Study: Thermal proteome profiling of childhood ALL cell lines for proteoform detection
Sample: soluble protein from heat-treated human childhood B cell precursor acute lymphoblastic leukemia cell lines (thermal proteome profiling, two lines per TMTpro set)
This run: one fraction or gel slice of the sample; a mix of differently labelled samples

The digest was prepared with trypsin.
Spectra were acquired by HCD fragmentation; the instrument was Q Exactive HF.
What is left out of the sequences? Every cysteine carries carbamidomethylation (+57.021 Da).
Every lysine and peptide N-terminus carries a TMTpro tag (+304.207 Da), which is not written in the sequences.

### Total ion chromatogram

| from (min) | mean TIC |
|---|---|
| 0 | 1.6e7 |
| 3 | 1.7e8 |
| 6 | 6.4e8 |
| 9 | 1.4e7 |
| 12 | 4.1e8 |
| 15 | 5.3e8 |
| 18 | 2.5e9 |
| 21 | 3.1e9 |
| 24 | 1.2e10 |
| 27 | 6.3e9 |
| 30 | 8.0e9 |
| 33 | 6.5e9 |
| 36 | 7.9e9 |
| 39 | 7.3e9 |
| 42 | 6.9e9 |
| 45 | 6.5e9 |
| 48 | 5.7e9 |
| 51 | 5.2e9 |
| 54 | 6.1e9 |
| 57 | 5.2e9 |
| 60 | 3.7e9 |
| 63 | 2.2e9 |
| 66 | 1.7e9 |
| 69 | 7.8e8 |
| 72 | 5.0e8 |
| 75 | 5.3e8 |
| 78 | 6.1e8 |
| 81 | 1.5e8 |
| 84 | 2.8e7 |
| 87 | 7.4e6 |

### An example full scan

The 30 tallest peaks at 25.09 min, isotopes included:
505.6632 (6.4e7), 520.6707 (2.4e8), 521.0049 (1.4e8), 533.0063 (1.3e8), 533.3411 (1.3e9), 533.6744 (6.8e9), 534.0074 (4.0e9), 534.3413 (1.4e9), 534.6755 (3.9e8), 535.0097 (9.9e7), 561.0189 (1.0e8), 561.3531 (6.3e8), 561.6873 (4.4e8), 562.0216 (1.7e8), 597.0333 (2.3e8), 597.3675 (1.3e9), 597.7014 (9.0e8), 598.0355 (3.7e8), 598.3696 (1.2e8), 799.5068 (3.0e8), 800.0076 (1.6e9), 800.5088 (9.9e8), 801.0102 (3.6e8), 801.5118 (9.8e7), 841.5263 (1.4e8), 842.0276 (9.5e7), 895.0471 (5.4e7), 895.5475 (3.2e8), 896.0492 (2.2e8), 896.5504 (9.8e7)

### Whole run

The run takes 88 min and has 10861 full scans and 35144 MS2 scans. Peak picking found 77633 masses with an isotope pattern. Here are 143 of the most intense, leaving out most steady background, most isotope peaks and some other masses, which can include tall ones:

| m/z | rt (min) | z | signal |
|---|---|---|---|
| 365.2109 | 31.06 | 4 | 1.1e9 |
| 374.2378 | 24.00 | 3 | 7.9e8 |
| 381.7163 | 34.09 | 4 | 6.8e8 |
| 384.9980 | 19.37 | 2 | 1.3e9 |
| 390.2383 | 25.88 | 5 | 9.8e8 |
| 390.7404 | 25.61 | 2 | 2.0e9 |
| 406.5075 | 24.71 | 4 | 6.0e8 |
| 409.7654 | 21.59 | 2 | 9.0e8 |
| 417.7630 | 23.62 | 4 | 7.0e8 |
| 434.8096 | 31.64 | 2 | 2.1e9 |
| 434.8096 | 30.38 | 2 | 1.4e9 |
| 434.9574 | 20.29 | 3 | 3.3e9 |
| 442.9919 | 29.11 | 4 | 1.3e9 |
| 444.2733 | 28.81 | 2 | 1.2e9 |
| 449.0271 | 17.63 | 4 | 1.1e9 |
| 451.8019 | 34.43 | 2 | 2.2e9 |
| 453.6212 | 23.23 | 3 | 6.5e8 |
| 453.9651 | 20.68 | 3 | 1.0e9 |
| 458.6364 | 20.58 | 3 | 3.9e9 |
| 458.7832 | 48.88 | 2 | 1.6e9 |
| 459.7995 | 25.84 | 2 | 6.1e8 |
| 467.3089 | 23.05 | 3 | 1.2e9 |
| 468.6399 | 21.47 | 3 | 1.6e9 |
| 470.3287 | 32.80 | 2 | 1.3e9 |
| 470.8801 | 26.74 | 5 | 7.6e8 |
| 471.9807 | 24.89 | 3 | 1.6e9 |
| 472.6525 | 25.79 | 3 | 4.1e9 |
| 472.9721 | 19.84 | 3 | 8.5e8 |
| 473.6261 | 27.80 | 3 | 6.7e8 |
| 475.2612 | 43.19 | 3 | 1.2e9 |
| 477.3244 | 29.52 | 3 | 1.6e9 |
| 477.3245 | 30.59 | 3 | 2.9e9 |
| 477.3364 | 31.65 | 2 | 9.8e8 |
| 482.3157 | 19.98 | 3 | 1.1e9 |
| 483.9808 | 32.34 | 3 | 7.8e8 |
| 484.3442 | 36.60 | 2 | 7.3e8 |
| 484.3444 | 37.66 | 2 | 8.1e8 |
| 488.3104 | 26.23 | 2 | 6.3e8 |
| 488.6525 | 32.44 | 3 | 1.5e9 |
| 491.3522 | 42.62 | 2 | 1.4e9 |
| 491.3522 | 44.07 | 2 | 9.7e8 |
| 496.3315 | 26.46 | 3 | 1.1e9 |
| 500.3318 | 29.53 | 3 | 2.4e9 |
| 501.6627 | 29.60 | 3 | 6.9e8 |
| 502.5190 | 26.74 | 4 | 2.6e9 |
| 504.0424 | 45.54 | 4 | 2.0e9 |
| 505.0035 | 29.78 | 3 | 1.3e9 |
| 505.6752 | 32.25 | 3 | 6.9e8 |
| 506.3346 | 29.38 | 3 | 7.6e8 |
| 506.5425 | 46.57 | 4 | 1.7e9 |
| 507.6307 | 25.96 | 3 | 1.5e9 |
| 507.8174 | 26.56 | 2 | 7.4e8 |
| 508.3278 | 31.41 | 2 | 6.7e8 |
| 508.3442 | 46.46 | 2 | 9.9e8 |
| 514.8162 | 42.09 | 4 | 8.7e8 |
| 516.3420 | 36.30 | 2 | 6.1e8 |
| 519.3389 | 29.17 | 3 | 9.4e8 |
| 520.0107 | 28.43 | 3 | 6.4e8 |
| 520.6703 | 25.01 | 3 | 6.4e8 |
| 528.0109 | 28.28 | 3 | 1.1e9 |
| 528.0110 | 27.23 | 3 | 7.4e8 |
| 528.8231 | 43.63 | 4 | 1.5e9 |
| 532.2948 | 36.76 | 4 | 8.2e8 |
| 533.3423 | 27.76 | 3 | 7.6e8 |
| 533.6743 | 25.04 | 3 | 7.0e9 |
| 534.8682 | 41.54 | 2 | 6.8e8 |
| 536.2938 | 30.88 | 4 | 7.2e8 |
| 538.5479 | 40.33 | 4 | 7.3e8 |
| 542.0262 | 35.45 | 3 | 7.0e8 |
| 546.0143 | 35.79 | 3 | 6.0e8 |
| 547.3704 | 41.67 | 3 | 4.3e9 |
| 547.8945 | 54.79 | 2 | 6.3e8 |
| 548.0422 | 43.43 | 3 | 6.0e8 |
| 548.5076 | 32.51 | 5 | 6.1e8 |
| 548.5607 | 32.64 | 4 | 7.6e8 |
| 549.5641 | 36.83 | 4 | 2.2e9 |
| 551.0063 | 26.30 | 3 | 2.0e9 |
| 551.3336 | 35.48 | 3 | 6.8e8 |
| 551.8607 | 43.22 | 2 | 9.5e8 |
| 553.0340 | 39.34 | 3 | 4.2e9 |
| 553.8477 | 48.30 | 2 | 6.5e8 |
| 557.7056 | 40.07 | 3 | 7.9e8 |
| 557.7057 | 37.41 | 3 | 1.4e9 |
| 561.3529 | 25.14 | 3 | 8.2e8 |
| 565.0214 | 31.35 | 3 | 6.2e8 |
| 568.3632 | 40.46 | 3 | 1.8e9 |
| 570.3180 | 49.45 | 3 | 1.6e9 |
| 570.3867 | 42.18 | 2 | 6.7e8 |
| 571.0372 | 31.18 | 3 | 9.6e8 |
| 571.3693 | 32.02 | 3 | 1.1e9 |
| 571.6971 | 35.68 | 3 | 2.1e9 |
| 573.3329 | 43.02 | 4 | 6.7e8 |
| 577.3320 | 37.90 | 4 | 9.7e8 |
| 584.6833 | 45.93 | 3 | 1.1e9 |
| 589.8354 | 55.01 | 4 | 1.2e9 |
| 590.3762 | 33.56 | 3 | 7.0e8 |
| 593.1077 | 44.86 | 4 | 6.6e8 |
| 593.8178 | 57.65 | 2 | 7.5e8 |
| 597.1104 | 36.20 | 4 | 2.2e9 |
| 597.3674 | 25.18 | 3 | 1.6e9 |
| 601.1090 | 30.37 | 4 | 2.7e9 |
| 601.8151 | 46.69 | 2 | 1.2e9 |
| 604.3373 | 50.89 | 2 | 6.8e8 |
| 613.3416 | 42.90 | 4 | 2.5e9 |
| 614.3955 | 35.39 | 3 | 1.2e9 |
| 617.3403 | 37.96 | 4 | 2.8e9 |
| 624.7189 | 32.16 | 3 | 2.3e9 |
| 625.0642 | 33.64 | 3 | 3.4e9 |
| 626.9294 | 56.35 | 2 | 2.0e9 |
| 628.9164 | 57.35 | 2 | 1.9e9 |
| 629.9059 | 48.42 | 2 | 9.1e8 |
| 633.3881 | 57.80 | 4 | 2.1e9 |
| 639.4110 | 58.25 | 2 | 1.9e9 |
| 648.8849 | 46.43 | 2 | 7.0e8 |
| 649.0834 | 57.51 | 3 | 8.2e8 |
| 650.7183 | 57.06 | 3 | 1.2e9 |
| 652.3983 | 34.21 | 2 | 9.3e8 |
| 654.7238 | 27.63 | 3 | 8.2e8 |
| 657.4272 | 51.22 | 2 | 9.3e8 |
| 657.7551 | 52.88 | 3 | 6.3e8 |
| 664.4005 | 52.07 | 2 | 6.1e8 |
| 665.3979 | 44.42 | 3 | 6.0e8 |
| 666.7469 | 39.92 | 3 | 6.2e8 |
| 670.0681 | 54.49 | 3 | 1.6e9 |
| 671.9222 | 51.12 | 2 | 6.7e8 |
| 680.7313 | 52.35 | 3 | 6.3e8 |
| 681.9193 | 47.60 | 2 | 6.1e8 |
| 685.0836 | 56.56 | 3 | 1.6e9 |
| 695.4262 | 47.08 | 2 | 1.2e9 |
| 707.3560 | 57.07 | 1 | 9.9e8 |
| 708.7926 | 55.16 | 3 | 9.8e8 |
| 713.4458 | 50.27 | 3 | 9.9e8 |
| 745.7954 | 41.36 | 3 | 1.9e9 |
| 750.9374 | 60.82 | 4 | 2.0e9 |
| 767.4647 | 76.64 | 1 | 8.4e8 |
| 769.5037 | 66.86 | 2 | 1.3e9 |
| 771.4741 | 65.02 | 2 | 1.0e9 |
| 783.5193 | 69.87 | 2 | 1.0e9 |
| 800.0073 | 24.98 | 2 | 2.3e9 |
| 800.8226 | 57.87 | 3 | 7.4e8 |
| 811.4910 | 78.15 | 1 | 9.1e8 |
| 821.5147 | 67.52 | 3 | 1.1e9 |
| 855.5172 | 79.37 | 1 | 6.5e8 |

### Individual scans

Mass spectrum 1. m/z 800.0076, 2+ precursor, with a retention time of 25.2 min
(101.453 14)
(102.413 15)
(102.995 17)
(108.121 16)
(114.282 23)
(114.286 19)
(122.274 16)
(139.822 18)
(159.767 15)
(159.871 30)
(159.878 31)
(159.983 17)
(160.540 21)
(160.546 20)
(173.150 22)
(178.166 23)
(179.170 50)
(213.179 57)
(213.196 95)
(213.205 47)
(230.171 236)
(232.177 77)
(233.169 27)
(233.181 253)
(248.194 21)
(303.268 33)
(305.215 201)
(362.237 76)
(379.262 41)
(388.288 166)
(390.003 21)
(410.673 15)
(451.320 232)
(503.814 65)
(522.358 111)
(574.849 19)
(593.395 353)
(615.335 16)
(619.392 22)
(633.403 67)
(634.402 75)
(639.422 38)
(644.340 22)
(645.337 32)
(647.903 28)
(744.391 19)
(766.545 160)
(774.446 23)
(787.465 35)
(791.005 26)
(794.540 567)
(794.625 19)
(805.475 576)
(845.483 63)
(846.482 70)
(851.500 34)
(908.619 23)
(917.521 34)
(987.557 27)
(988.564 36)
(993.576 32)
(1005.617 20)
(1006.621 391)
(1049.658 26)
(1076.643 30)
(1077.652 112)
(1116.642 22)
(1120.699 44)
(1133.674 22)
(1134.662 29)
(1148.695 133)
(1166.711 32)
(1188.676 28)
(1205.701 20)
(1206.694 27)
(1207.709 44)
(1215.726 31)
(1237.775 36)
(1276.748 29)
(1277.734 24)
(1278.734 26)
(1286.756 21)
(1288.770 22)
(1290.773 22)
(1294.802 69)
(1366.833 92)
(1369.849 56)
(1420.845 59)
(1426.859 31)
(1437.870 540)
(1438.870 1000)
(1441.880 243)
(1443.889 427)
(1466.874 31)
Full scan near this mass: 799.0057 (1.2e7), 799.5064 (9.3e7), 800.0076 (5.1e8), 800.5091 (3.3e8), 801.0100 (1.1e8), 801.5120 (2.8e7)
Fragment ions:
451.320  y1
522.358  y2
593.395  y3
805.475  y5
1237.775  y6
619.392  y6^2+
362.237  b1
794.540  b2
1006.621  b4
503.814  b4^2+
1077.652  b5
1148.695  b6
574.849  b6^2+
787.465  y5-H2O
766.545  a2
1049.658  a5
1120.699  a6
791.005  precursor-H2O^2+
305.215  whole tag
Hits:
#1 GKPDAAK (prob. 0.80)
Source protein: High mobility group protein B1 (HMGB1, P09429), if the peptide is right

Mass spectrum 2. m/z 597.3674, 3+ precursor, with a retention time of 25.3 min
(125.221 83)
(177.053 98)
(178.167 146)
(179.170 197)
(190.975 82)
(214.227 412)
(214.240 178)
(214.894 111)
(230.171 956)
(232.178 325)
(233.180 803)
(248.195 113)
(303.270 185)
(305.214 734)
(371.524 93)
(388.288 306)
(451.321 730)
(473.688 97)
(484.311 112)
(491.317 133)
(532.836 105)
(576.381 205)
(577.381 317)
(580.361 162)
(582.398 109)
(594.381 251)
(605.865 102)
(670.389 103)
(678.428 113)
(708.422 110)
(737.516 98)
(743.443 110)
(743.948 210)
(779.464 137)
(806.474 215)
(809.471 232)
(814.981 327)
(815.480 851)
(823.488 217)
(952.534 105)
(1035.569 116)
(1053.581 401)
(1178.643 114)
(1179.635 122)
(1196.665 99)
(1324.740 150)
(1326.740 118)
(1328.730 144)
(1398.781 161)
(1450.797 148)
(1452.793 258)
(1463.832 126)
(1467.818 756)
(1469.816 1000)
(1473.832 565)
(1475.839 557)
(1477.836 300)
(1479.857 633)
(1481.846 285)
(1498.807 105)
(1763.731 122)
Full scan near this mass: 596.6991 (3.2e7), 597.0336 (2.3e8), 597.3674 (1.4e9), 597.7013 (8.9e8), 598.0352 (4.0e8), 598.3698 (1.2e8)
Fragment ions:
451.321  y1
580.361  y2
708.422  y3
809.471  y4
952.534  y5
1053.581  y6
737.516  b1
491.317  b3^2+
605.865  b5^2+
670.389  b6^2+
1035.569  y6-H2O
532.836  b4-H2O^2+
305.214  whole tag
Hits:
#1 KTE(+14.02)TQEK (prob. 0.40)
Source protein: Thymosin beta-4 (TMSB4X, P62328) (or a close relative), if the peptide is right

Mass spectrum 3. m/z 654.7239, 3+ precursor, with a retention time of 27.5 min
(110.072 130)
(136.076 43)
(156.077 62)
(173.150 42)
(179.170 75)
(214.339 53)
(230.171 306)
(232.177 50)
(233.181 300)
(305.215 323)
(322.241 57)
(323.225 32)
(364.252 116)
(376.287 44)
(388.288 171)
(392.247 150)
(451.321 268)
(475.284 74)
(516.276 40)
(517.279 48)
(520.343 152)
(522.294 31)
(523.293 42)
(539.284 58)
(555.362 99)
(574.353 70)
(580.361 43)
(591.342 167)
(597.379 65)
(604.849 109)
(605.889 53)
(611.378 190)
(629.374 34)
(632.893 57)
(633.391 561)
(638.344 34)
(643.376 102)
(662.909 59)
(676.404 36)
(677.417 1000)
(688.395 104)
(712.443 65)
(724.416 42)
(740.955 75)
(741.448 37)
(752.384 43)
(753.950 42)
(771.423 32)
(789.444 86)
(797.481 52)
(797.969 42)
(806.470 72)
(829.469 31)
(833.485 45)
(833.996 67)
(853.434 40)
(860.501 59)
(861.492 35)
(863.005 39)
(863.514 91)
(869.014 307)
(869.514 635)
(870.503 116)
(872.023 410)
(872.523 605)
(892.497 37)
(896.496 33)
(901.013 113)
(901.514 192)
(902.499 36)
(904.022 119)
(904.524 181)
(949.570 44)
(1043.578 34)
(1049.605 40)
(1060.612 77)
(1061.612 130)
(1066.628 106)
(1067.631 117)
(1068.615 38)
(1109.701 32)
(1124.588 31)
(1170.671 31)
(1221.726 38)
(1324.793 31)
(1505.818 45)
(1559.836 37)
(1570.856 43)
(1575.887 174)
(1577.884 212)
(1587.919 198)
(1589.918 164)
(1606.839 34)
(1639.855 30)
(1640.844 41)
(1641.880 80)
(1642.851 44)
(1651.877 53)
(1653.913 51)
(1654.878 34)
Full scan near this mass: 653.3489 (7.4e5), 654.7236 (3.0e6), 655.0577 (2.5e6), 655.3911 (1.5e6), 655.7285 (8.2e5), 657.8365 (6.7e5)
Fragment ions:
451.321  y1
580.361  y2
677.417  y3
1109.701  y4
555.362  y4^2+
605.889  y5^2+
1324.793  y6
662.909  y6^2+
712.443  y7^2+
392.247  b1
539.284  b2
638.344  b3
752.384  b4
853.434  b5
643.376  b6^2+
597.379  y5-NH3^2+
475.284  b2-CH4SO
574.353  b3-CH4SO
688.395  b4-CH4SO
789.444  b5-CH4SO
364.252  a1
633.391  precursor-CH4SO^3+
305.215  whole tag
Hits:
#1 SM(+15.99)VNTKPEK (prob. 0.99)
Source protein: Hsp90 co-chaperone Cdc37 (CDC37, Q16543)

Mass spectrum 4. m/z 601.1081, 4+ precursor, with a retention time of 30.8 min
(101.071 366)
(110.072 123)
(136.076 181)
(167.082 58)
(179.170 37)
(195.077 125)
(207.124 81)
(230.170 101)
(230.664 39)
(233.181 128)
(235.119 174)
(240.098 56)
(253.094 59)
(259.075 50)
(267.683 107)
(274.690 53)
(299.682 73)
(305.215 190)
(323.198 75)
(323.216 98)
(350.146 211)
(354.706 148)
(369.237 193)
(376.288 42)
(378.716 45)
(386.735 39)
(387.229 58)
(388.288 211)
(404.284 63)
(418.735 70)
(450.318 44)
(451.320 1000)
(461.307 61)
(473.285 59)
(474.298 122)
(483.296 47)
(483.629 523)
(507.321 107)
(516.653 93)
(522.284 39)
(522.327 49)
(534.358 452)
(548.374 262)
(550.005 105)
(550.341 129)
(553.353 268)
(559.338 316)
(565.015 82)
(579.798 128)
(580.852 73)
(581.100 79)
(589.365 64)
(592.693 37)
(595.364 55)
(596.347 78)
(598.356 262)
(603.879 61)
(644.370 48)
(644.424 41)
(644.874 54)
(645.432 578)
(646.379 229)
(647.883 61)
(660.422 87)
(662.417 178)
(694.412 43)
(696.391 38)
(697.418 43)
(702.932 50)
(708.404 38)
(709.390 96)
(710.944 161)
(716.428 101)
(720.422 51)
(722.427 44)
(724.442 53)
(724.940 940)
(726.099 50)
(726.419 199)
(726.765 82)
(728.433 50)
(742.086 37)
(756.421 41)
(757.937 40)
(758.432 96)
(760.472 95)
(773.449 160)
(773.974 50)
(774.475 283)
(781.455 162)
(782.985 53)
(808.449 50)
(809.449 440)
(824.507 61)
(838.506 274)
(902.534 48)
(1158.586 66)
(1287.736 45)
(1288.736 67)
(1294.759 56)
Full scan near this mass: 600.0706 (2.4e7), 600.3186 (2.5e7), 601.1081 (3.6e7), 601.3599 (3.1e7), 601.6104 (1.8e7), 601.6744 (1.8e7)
Fragment ions:
451.320  y1
598.356  y2
299.682  y2^2+
726.419  y3
553.353  b4^2+
369.237  b4^3+
603.879  b5^2+
660.422  b6^2+
724.940  b7^2+
483.629  b7^3+
774.475  b8^2+
516.653  b8^3+
838.506  b9^2+
559.338  b9^3+
902.534  b10^2+
534.358  y2-CH4SO
267.683  y2-CH4SO^2+
662.417  y3-CH4SO
708.404  y3-H2O
709.390  y3-NH3
595.364  b5-NH3^2+
716.428  b7-NH3^2+
101.071  immonium Q
305.215  whole tag
Hits:
#1 RKPDTIEVQQM(+15.99)K (prob. 0.99)
Source protein: Moesin (MSN, P26038) (or a close relative)

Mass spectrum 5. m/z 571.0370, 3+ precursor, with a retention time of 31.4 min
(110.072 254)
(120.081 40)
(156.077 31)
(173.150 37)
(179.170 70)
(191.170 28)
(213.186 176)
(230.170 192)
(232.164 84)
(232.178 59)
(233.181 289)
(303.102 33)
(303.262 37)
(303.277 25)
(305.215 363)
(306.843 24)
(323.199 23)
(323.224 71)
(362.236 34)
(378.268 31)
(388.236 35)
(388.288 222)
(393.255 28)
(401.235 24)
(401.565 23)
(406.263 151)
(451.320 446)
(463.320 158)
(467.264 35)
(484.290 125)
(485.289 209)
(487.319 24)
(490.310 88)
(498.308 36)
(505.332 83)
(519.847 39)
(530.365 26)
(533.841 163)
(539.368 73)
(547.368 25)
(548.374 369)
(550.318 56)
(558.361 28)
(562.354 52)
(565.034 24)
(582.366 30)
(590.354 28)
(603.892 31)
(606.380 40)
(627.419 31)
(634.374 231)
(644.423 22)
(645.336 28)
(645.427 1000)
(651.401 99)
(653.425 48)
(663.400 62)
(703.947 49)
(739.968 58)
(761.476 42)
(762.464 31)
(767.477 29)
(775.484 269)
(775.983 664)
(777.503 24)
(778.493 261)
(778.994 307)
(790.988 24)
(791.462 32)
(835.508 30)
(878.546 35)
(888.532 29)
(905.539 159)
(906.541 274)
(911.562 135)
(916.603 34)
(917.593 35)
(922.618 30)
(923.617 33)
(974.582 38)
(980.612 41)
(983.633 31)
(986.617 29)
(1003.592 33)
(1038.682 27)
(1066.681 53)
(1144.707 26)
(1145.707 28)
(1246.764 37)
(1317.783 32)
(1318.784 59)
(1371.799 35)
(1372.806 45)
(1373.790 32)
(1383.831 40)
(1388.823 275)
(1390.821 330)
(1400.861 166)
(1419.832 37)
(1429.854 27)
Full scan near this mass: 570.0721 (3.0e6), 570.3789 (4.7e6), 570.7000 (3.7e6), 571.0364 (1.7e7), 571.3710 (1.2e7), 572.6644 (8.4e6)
Fragment ions:
451.320  y1
548.374  y2
645.427  y3
539.368  y4^2+
603.892  y5^2+
653.425  y6^2+
406.263  b1
505.332  b2
634.374  b3
1066.681  b4
533.841  b4^2+
582.366  b5^2+
530.365  y2-H2O
627.419  y3-H2O
644.423  y6-H2O^2+
487.319  b2-H2O
378.268  a1
606.380  a3
1038.682  a4
565.034  precursor-H2O^3+
305.215  whole tag
Hits:
#1 TVEKPPK (prob. 0.99)
Source protein: Spectrin beta chain, non-erythrocytic 1 (SPTBN1, Q01082) (or a close relative)

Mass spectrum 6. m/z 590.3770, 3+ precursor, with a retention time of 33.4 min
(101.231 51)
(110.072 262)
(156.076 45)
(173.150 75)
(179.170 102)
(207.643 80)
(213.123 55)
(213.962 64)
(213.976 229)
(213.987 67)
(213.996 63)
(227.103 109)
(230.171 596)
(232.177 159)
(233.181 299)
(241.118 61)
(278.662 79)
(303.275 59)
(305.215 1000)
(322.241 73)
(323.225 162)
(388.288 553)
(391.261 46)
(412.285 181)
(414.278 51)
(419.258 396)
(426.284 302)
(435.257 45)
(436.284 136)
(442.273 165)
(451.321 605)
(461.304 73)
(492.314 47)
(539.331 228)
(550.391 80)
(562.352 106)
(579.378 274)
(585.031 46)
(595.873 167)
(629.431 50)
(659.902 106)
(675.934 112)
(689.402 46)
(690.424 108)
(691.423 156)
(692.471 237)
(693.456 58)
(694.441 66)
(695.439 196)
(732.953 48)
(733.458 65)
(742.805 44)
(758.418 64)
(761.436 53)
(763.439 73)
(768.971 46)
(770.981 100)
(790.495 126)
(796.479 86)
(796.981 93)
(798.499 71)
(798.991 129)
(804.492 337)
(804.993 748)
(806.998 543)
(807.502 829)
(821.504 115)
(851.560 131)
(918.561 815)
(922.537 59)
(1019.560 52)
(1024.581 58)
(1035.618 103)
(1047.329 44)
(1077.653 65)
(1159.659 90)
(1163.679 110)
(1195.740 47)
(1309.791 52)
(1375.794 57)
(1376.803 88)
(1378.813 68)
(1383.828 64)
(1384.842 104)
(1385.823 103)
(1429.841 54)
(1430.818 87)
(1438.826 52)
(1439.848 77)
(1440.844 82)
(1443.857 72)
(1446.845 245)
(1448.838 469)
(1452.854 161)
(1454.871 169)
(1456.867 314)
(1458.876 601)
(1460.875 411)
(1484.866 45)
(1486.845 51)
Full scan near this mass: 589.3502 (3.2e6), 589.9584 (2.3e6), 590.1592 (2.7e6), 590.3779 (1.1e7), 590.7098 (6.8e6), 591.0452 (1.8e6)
Fragment ions:
451.321  y1
579.378  y2
692.471  y3
821.504  y4
918.561  y5
675.934  y6^2+
419.258  b1
851.560  b2
426.284  b2^2+
1077.653  b4
539.331  b4^2+
595.873  b5^2+
659.902  b6^2+
562.352  y2-NH3
391.261  a1
305.215  whole tag
Hits:
#1 NKPELQK (prob. 0.99)
Source protein: Protein FAM107B (FAM107B, Q9H098)

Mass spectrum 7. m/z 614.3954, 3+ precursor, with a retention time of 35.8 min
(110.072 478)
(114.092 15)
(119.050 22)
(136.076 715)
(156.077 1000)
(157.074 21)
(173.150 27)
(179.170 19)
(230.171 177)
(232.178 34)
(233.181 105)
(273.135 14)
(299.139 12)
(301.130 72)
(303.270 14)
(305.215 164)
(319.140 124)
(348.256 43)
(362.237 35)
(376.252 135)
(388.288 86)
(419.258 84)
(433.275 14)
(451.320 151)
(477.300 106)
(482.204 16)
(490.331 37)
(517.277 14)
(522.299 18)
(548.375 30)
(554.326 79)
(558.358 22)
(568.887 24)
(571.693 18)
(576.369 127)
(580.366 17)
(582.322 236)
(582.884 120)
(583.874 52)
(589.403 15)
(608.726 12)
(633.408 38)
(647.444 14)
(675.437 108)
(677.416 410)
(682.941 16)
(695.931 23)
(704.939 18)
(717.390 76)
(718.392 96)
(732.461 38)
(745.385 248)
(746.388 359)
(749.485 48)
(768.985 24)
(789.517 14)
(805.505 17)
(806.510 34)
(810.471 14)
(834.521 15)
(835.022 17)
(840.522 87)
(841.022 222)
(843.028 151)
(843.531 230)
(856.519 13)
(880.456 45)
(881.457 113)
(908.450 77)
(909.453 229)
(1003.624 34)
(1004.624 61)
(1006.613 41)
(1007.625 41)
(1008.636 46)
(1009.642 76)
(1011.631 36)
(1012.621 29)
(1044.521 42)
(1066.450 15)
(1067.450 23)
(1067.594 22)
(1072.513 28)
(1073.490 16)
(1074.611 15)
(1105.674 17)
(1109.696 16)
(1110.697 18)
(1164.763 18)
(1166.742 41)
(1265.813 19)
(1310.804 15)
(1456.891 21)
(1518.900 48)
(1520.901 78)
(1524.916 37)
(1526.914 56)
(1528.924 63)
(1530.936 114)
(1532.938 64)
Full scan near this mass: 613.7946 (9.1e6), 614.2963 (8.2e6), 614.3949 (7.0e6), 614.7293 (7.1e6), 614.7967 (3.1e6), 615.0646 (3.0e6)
Fragment ions:
451.320  y1
580.366  y2
677.416  y3
1166.742  y5
583.874  y5^2+
1265.813  y6
633.408  y6^2+
682.941  y7^2+
376.252  b1
477.300  b2
576.369  b3
675.437  b4
732.461  b5
1164.763  b6
582.884  b6^2+
695.931  b8^2+
558.358  b3-H2O
348.256  a1
548.375  a3
647.444  a4
305.215  whole tag
Hits:
#1 ATVVGKPEK (prob. 0.99)
Source protein: Haloacid dehalogenase-like hydrolase domain-containing protein 2 (HDHD2, Q9H0R4)

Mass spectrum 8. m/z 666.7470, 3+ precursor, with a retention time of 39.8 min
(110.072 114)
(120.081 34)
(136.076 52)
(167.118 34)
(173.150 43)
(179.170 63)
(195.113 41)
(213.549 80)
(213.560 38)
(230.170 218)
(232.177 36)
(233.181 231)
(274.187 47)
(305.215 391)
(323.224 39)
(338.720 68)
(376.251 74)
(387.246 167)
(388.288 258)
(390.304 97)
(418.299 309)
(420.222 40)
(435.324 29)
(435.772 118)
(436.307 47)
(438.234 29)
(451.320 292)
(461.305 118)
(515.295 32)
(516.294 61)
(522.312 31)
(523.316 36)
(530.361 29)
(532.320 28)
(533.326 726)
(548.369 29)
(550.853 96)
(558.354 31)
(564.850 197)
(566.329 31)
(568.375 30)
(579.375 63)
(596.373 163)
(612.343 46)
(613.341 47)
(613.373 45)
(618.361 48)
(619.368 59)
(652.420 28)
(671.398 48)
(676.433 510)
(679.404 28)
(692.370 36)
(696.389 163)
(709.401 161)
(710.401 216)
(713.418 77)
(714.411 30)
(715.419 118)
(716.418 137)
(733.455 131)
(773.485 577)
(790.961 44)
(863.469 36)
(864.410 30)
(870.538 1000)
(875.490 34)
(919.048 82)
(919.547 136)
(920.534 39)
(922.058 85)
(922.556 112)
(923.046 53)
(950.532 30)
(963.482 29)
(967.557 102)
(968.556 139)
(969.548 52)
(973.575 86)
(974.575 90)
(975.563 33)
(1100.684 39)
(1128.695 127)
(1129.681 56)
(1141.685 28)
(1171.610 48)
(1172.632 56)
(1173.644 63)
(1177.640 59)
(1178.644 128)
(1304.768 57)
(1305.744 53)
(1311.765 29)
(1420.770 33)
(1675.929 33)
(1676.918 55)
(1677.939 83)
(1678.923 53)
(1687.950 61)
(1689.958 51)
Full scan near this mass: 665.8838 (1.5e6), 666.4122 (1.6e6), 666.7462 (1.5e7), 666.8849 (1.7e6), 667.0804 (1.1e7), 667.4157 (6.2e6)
Fragment ions:
451.320  y1
579.375  y2
676.433  y3
338.720  y3^2+
773.485  y4
387.246  y4^2+
870.538  y5
435.772  y5^2+
733.455  y7^2+
790.961  y8^2+
418.299  b1
533.326  b2
696.389  b3
1128.695  b4
564.850  b4^2+
613.373  b5^2+
516.294  b2-NH3
390.304  a1
167.118  int(PP-CO)
195.113  int(PP)
420.222  int(PPPQ)
530.361  int(KP)
568.375  int(YK-CO)
596.373  int(YK)
136.076  immonium Y
305.215  whole tag
Hits:
#1 LN(+0.98)YKPPPQK (prob. 0.99)
Source protein: Rho GDP-dissociation inhibitor 2 (ARHGDIB, P52566)

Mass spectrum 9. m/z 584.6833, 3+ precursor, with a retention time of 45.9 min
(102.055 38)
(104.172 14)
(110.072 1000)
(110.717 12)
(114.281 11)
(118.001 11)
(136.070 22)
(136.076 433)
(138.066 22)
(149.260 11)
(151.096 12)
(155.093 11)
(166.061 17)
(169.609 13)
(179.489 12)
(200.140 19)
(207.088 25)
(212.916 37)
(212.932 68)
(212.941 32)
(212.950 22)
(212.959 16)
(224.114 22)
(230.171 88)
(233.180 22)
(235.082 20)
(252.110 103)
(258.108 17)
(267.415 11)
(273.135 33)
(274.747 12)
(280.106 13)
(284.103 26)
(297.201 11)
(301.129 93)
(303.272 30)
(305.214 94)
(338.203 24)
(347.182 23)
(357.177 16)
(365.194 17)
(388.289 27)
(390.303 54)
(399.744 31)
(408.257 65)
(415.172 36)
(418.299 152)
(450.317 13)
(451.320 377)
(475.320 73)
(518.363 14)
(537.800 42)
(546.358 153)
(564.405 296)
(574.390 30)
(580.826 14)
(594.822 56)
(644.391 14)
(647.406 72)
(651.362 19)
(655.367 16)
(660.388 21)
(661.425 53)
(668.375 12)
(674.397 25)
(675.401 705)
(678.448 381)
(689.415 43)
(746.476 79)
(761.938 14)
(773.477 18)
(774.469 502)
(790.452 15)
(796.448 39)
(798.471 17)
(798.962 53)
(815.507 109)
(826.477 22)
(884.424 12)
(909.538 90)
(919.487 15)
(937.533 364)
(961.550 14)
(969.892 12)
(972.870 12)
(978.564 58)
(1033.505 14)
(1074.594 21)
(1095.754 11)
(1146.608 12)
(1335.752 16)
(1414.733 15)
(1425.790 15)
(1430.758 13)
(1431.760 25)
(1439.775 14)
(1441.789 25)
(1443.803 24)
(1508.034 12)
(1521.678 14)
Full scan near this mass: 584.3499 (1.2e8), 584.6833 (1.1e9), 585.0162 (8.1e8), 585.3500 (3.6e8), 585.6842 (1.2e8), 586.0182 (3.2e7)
Fragment ions:
451.320  y1
564.405  y2
678.448  y3
815.507  y4
408.257  y4^2+
978.564  y5
418.299  b1
475.320  b2
546.358  b3
675.401  b4
774.469  b5
937.533  b6
1074.594  b7
537.800  b7^2+
594.822  b8^2+
651.362  b9^2+
661.425  y3-NH3
399.744  y4-NH3^2+
961.550  y5-NH3
390.303  a1
518.363  a3
647.406  a4
746.476  a5
909.538  a6
224.114  int(HN-CO)
252.110  int(HN)
258.108  int(GAE)
273.135  int(YH-CO)
301.129  int(YH)
357.177  int(GAEV)
365.194  int(HNL)
415.172  int(YHN)
102.055  immonium E
110.072  immonium H
136.076  immonium Y
305.214  whole tag
Hits:
#1 IGAEVYHNLK (prob. 0.99)
Source protein: Alpha-enolase (ENO1, P06733)

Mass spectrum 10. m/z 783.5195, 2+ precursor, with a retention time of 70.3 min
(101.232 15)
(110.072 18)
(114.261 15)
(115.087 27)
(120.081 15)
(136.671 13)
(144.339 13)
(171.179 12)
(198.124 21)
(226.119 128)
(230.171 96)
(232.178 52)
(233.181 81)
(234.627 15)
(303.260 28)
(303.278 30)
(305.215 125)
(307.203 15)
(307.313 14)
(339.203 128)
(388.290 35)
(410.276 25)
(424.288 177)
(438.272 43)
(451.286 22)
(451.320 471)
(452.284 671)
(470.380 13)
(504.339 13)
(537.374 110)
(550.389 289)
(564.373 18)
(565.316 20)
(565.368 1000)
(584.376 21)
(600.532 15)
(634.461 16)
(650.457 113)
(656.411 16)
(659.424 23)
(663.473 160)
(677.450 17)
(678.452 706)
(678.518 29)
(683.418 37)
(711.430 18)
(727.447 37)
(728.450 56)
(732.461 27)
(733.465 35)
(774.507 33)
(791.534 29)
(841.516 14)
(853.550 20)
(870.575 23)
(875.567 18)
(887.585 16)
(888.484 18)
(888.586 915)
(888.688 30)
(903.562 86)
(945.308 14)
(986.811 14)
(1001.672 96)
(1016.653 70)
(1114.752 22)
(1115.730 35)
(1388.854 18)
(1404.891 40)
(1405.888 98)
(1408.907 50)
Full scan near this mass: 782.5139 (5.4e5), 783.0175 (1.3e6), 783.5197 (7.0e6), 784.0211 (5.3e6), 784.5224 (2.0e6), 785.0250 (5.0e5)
Fragment ions:
451.320  y1
550.389  y2
663.473  y3
791.534  y4
888.586  y5
1001.672  y6
1114.752  y7
452.284  b1
565.368  b2
678.452  b3
903.562  b5
1016.653  b6
424.288  a1
537.374  a2
650.457  a3
875.567  a5
774.507  precursor-H2O^2+
198.124  int(PQ-CO)
226.119  int(PQ)
339.203  int(IPQ)
438.272  int(PQIV)
120.081  immonium F
305.215  whole tag
Hits:
#1 FIIPQIVK (prob. 0.99)
Source protein: L-lactate dehydrogenase B chain (LDHB, P07195)

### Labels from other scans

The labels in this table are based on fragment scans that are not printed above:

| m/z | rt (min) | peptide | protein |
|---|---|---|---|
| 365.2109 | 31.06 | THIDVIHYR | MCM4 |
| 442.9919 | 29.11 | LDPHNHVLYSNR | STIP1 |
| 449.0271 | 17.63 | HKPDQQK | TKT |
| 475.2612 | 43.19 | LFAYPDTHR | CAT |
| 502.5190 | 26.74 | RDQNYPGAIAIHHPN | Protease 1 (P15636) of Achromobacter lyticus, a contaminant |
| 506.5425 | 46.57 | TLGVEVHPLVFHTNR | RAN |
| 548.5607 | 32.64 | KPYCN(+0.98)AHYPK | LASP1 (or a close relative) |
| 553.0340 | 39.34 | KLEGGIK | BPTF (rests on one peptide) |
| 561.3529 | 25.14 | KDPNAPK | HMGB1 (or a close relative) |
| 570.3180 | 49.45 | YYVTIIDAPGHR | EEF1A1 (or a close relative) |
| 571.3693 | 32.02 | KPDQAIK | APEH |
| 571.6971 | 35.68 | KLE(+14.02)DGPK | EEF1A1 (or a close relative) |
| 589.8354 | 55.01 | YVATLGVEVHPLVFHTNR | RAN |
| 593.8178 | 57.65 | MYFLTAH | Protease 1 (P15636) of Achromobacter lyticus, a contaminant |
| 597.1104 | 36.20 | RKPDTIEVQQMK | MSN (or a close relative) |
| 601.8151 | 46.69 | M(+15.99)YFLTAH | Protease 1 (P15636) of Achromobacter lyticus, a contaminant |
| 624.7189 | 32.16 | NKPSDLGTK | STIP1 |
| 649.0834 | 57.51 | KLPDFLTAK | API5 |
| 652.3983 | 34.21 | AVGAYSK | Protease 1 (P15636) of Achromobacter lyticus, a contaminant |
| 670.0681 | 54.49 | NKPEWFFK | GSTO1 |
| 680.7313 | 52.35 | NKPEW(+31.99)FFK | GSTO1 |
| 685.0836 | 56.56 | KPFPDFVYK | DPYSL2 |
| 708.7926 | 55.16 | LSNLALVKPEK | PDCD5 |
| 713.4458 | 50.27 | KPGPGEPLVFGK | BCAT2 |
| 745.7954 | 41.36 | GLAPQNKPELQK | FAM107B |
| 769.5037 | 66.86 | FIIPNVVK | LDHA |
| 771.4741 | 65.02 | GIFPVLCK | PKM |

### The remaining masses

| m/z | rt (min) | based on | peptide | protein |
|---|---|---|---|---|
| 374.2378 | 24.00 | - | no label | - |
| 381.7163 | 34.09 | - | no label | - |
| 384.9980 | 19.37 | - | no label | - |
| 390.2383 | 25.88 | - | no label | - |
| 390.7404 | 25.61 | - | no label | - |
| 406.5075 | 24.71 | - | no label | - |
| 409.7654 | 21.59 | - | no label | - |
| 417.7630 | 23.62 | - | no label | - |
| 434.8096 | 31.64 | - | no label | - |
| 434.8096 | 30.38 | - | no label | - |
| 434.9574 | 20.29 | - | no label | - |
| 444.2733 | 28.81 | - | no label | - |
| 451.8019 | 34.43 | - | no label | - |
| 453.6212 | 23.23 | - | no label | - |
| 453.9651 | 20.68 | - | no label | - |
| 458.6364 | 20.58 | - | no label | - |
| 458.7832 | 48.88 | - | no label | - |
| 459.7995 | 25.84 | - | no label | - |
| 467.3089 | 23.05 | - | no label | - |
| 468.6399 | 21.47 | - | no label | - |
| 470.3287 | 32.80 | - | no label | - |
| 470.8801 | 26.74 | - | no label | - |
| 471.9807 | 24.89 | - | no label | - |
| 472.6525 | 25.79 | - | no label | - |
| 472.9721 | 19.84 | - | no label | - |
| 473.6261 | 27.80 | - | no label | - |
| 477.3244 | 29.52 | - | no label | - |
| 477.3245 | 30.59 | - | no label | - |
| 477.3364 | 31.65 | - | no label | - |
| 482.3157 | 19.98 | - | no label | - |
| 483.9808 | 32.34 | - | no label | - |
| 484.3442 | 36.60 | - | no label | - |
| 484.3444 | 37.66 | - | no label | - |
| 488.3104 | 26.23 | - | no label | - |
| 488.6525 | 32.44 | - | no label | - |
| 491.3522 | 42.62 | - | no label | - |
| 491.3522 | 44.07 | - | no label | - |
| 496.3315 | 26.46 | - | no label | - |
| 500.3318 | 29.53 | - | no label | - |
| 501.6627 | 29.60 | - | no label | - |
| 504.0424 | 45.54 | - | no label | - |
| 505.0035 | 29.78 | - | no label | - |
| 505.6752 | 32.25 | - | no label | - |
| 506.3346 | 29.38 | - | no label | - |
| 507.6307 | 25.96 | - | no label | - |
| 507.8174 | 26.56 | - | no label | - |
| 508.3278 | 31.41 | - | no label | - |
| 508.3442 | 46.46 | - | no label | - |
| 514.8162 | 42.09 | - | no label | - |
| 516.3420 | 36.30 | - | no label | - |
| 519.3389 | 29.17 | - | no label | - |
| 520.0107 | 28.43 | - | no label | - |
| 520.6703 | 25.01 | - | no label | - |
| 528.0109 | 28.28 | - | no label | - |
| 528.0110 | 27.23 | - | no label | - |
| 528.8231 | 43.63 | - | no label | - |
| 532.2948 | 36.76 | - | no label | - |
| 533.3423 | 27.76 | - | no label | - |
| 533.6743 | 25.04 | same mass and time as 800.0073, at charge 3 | GKPDAAK (uncertain) | HMGB1, if the peptide is right |
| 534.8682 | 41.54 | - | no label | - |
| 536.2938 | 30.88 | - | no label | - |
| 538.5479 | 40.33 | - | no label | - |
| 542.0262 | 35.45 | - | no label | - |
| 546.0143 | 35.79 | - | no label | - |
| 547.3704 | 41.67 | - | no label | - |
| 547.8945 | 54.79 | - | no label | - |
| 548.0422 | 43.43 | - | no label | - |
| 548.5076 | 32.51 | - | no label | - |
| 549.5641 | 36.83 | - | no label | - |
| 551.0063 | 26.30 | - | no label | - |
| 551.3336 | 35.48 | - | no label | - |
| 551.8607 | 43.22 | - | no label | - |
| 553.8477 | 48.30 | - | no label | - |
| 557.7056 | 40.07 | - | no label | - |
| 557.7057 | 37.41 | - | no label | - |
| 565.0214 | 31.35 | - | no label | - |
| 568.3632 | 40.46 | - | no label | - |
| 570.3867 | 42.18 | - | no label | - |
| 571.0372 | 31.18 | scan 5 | TVEKPPK | SPTBN1 (or a close relative) |
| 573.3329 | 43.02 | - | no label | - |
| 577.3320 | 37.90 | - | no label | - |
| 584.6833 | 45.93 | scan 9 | IGAEVYHNLK | ENO1 |
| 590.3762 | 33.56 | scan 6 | NKPELQK | FAM107B |
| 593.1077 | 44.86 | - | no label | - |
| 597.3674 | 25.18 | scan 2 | KTE(+14.02)TQEK (only a guess) | TMSB4X (or a close relative), if the peptide is right |
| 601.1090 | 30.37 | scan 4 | RKPDTIEVQQM(+15.99)K | MSN (or a close relative) |
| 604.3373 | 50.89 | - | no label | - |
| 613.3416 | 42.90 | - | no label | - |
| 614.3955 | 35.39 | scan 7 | ATVVGKPEK | HDHD2 |
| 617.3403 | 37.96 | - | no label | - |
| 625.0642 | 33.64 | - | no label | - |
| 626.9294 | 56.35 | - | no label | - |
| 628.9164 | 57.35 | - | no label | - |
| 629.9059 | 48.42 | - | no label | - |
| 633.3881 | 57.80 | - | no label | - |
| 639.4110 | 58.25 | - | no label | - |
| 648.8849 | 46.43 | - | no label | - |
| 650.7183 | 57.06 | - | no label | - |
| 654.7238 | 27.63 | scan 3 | SM(+15.99)VNTKPEK | CDC37 |
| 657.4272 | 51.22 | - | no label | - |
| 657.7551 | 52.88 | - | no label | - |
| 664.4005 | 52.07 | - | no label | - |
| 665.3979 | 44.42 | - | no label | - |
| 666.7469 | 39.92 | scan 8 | LN(+0.98)YKPPPQK | ARHGDIB |
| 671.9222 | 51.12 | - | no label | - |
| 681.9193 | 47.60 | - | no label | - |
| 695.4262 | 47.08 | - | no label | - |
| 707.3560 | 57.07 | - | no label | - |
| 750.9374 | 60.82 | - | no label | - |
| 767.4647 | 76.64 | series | likely a PEG-type polymer or detergent, in a series with steps of C2H4O | - |
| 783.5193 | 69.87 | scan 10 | FIIPQIVK | LDHB |
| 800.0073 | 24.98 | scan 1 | GKPDAAK (uncertain) | HMGB1, if the peptide is right |
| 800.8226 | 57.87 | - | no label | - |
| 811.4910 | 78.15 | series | likely a PEG-type polymer or detergent, in a series with steps of C2H4O | - |
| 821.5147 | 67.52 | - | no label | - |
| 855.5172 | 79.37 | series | likely a PEG-type polymer or detergent, in a series with steps of C2H4O | - |

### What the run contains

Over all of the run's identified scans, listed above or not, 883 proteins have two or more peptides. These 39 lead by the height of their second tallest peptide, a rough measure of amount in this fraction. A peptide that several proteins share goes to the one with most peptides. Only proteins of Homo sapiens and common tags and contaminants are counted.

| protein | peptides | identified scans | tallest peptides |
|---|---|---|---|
| Elongation factor 1-alpha 1 (EEF1A1, P68104) (or a close relative) | 27 | 37 | 2.1e9 1.6e9 2.9e8 |
| Stress-induced-phosphoprotein 1 (STIP1, P31948) | 7 | 14 | 2.3e9 1.3e9 2.7e7 |
| Protease 1 (P15636, Achromobacter lyticus), a common contaminant | 20 | 43 | 2.6e9 1.2e9 9.3e8 |
| GTP-binding nuclear protein Ran (RAN, P62826) | 10 | 19 | 1.7e9 1.2e9 5.2e8 |
| High mobility group protein B1 (HMGB1, P09429) | 7 | 18 | 7.0e9 8.2e8 6.1e7 |
| Protein FAM107B (FAM107B, Q9H098) | 2 | 5 | 1.9e9 7.0e8 |
| Glyceraldehyde-3-phosphate dehydrogenase (GAPDH, P04406) | 24 | 44 | 6.0e8 5.5e8 4.3e8 |
| Profilin-1 (PFN1, P07737) | 14 | 22 | 5.6e8 5.3e8 1.2e8 |
| Alpha-enolase (ENO1, P06733) | 16 | 33 | 1.1e9 5.2e8 3.7e8 |
| Actin, cytoplasmic 2 (ACTG1, P63261) (or a close relative) | 31 | 59 | 4.9e8 4.5e8 2.2e8 |
| Fructose-bisphosphate aldolase A (ALDOA, P04075) | 19 | 23 | 4.0e8 3.5e8 3.3e8 |
| Tubulin alpha-1A chain (TUBA1A, Q71U36) (or a close relative) | 21 | 28 | 5.5e8 3.3e8 1.2e8 |
| Microtubule-associated protein 4 (MAP4, P27816) | 4 | 5 | 4.0e8 3.0e8 5.5e6 |
| Isoform 3 of Nucleoside diphosphate kinase B (NME2, P22392-2) (or a close relative) | 11 | 15 | 9.1e8 2.3e8 1.1e8 |
| Hsp90 co-chaperone Cdc37 (CDC37, Q16543) | 3 | 11 | 8.2e8 2.0e8 8.4e6 |
| Pyruvate kinase PKM (PKM, P14618) | 20 | 25 | 1.0e9 1.9e8 9.9e7 |
| Elongation factor 2 (EEF2, P13639) | 28 | 44 | 1.8e8 1.8e8 1.7e8 |
| 14-3-3 protein zeta/delta (YWHAZ, P63104) | 9 | 17 | 1.0e9 1.8e8 3.5e7 |
| Heat shock cognate 71 kDa protein (HSPA8, P11142) | 25 | 31 | 2.0e8 1.7e8 9.0e7 |
| Phosphoglycerate kinase 1 (PGK1, P00558) | 19 | 25 | 2.0e8 1.6e8 3.3e7 |
| Multifunctional protein CAD (CAD, P27708) | 8 | 10 | 2.0e8 1.6e8 1.5e7 |
| Tubulin beta chain (TUBB, P07437) | 22 | 38 | 4.0e8 1.5e8 6.9e7 |
| Plastin-2 (LCP1, P13796) | 19 | 33 | 2.4e8 1.4e8 9.7e7 |
| Heat shock protein HSP 90-alpha (HSP90AA1, P07900) | 18 | 25 | 1.6e8 1.4e8 1.2e8 |
| L-lactate dehydrogenase B chain (LDHB, P07195) | 14 | 17 | 1.0e9 1.4e8 6.9e7 |
| Proliferating cell nuclear antigen (PCNA, P12004) | 7 | 11 | 4.8e8 1.3e8 4.3e7 |
| L-lactate dehydrogenase A chain (LDHA, P00338) | 21 | 27 | 1.3e9 1.2e8 9.4e7 |
| Glutathione S-transferase P (GSTP1, P09211) | 8 | 8 | 3.3e8 1.1e8 3.3e7 |
| Adenosylhomocysteinase (AHCY, P23526) | 6 | 7 | 1.2e8 9.5e7 1.0e7 |
| Peroxiredoxin-1 (PRDX1, Q06830) | 15 | 18 | 9.7e7 9.4e7 5.0e7 |
| Catalase (CAT, P04040) | 14 | 19 | 1.2e9 8.8e7 4.0e7 |
| Dihydropyrimidinase-related protein 2 (DPYSL2, Q16555) | 7 | 13 | 1.6e9 8.8e7 4.8e7 |
| Proteasome activator complex subunit 1 (PSME1, Q06323) | 7 | 10 | 1.8e8 8.6e7 3.7e7 |
| 60 kDa heat shock protein, mitochondrial (HSPD1, P10809) | 12 | 17 | 2.1e8 8.0e7 7.7e7 |
| Glutathione S-transferase omega-1 (GSTO1, P78417) | 5 | 9 | 1.6e9 7.4e7 4.3e7 |
| Transketolase (TKT, P29401) | 13 | 20 | 1.1e9 7.3e7 4.2e7 |
| Parkinson disease protein 7 (PARK7, Q99497) | 9 | 9 | 7.0e7 6.5e7 1.6e7 |
| Malate dehydrogenase, mitochondrial (MDH2, P40926) | 10 | 12 | 2.4e8 6.4e7 3.9e7 |
| CTP synthase 1 (CTPS1, P17812) | 12 | 14 | 1.5e8 6.3e7 2.9e7 |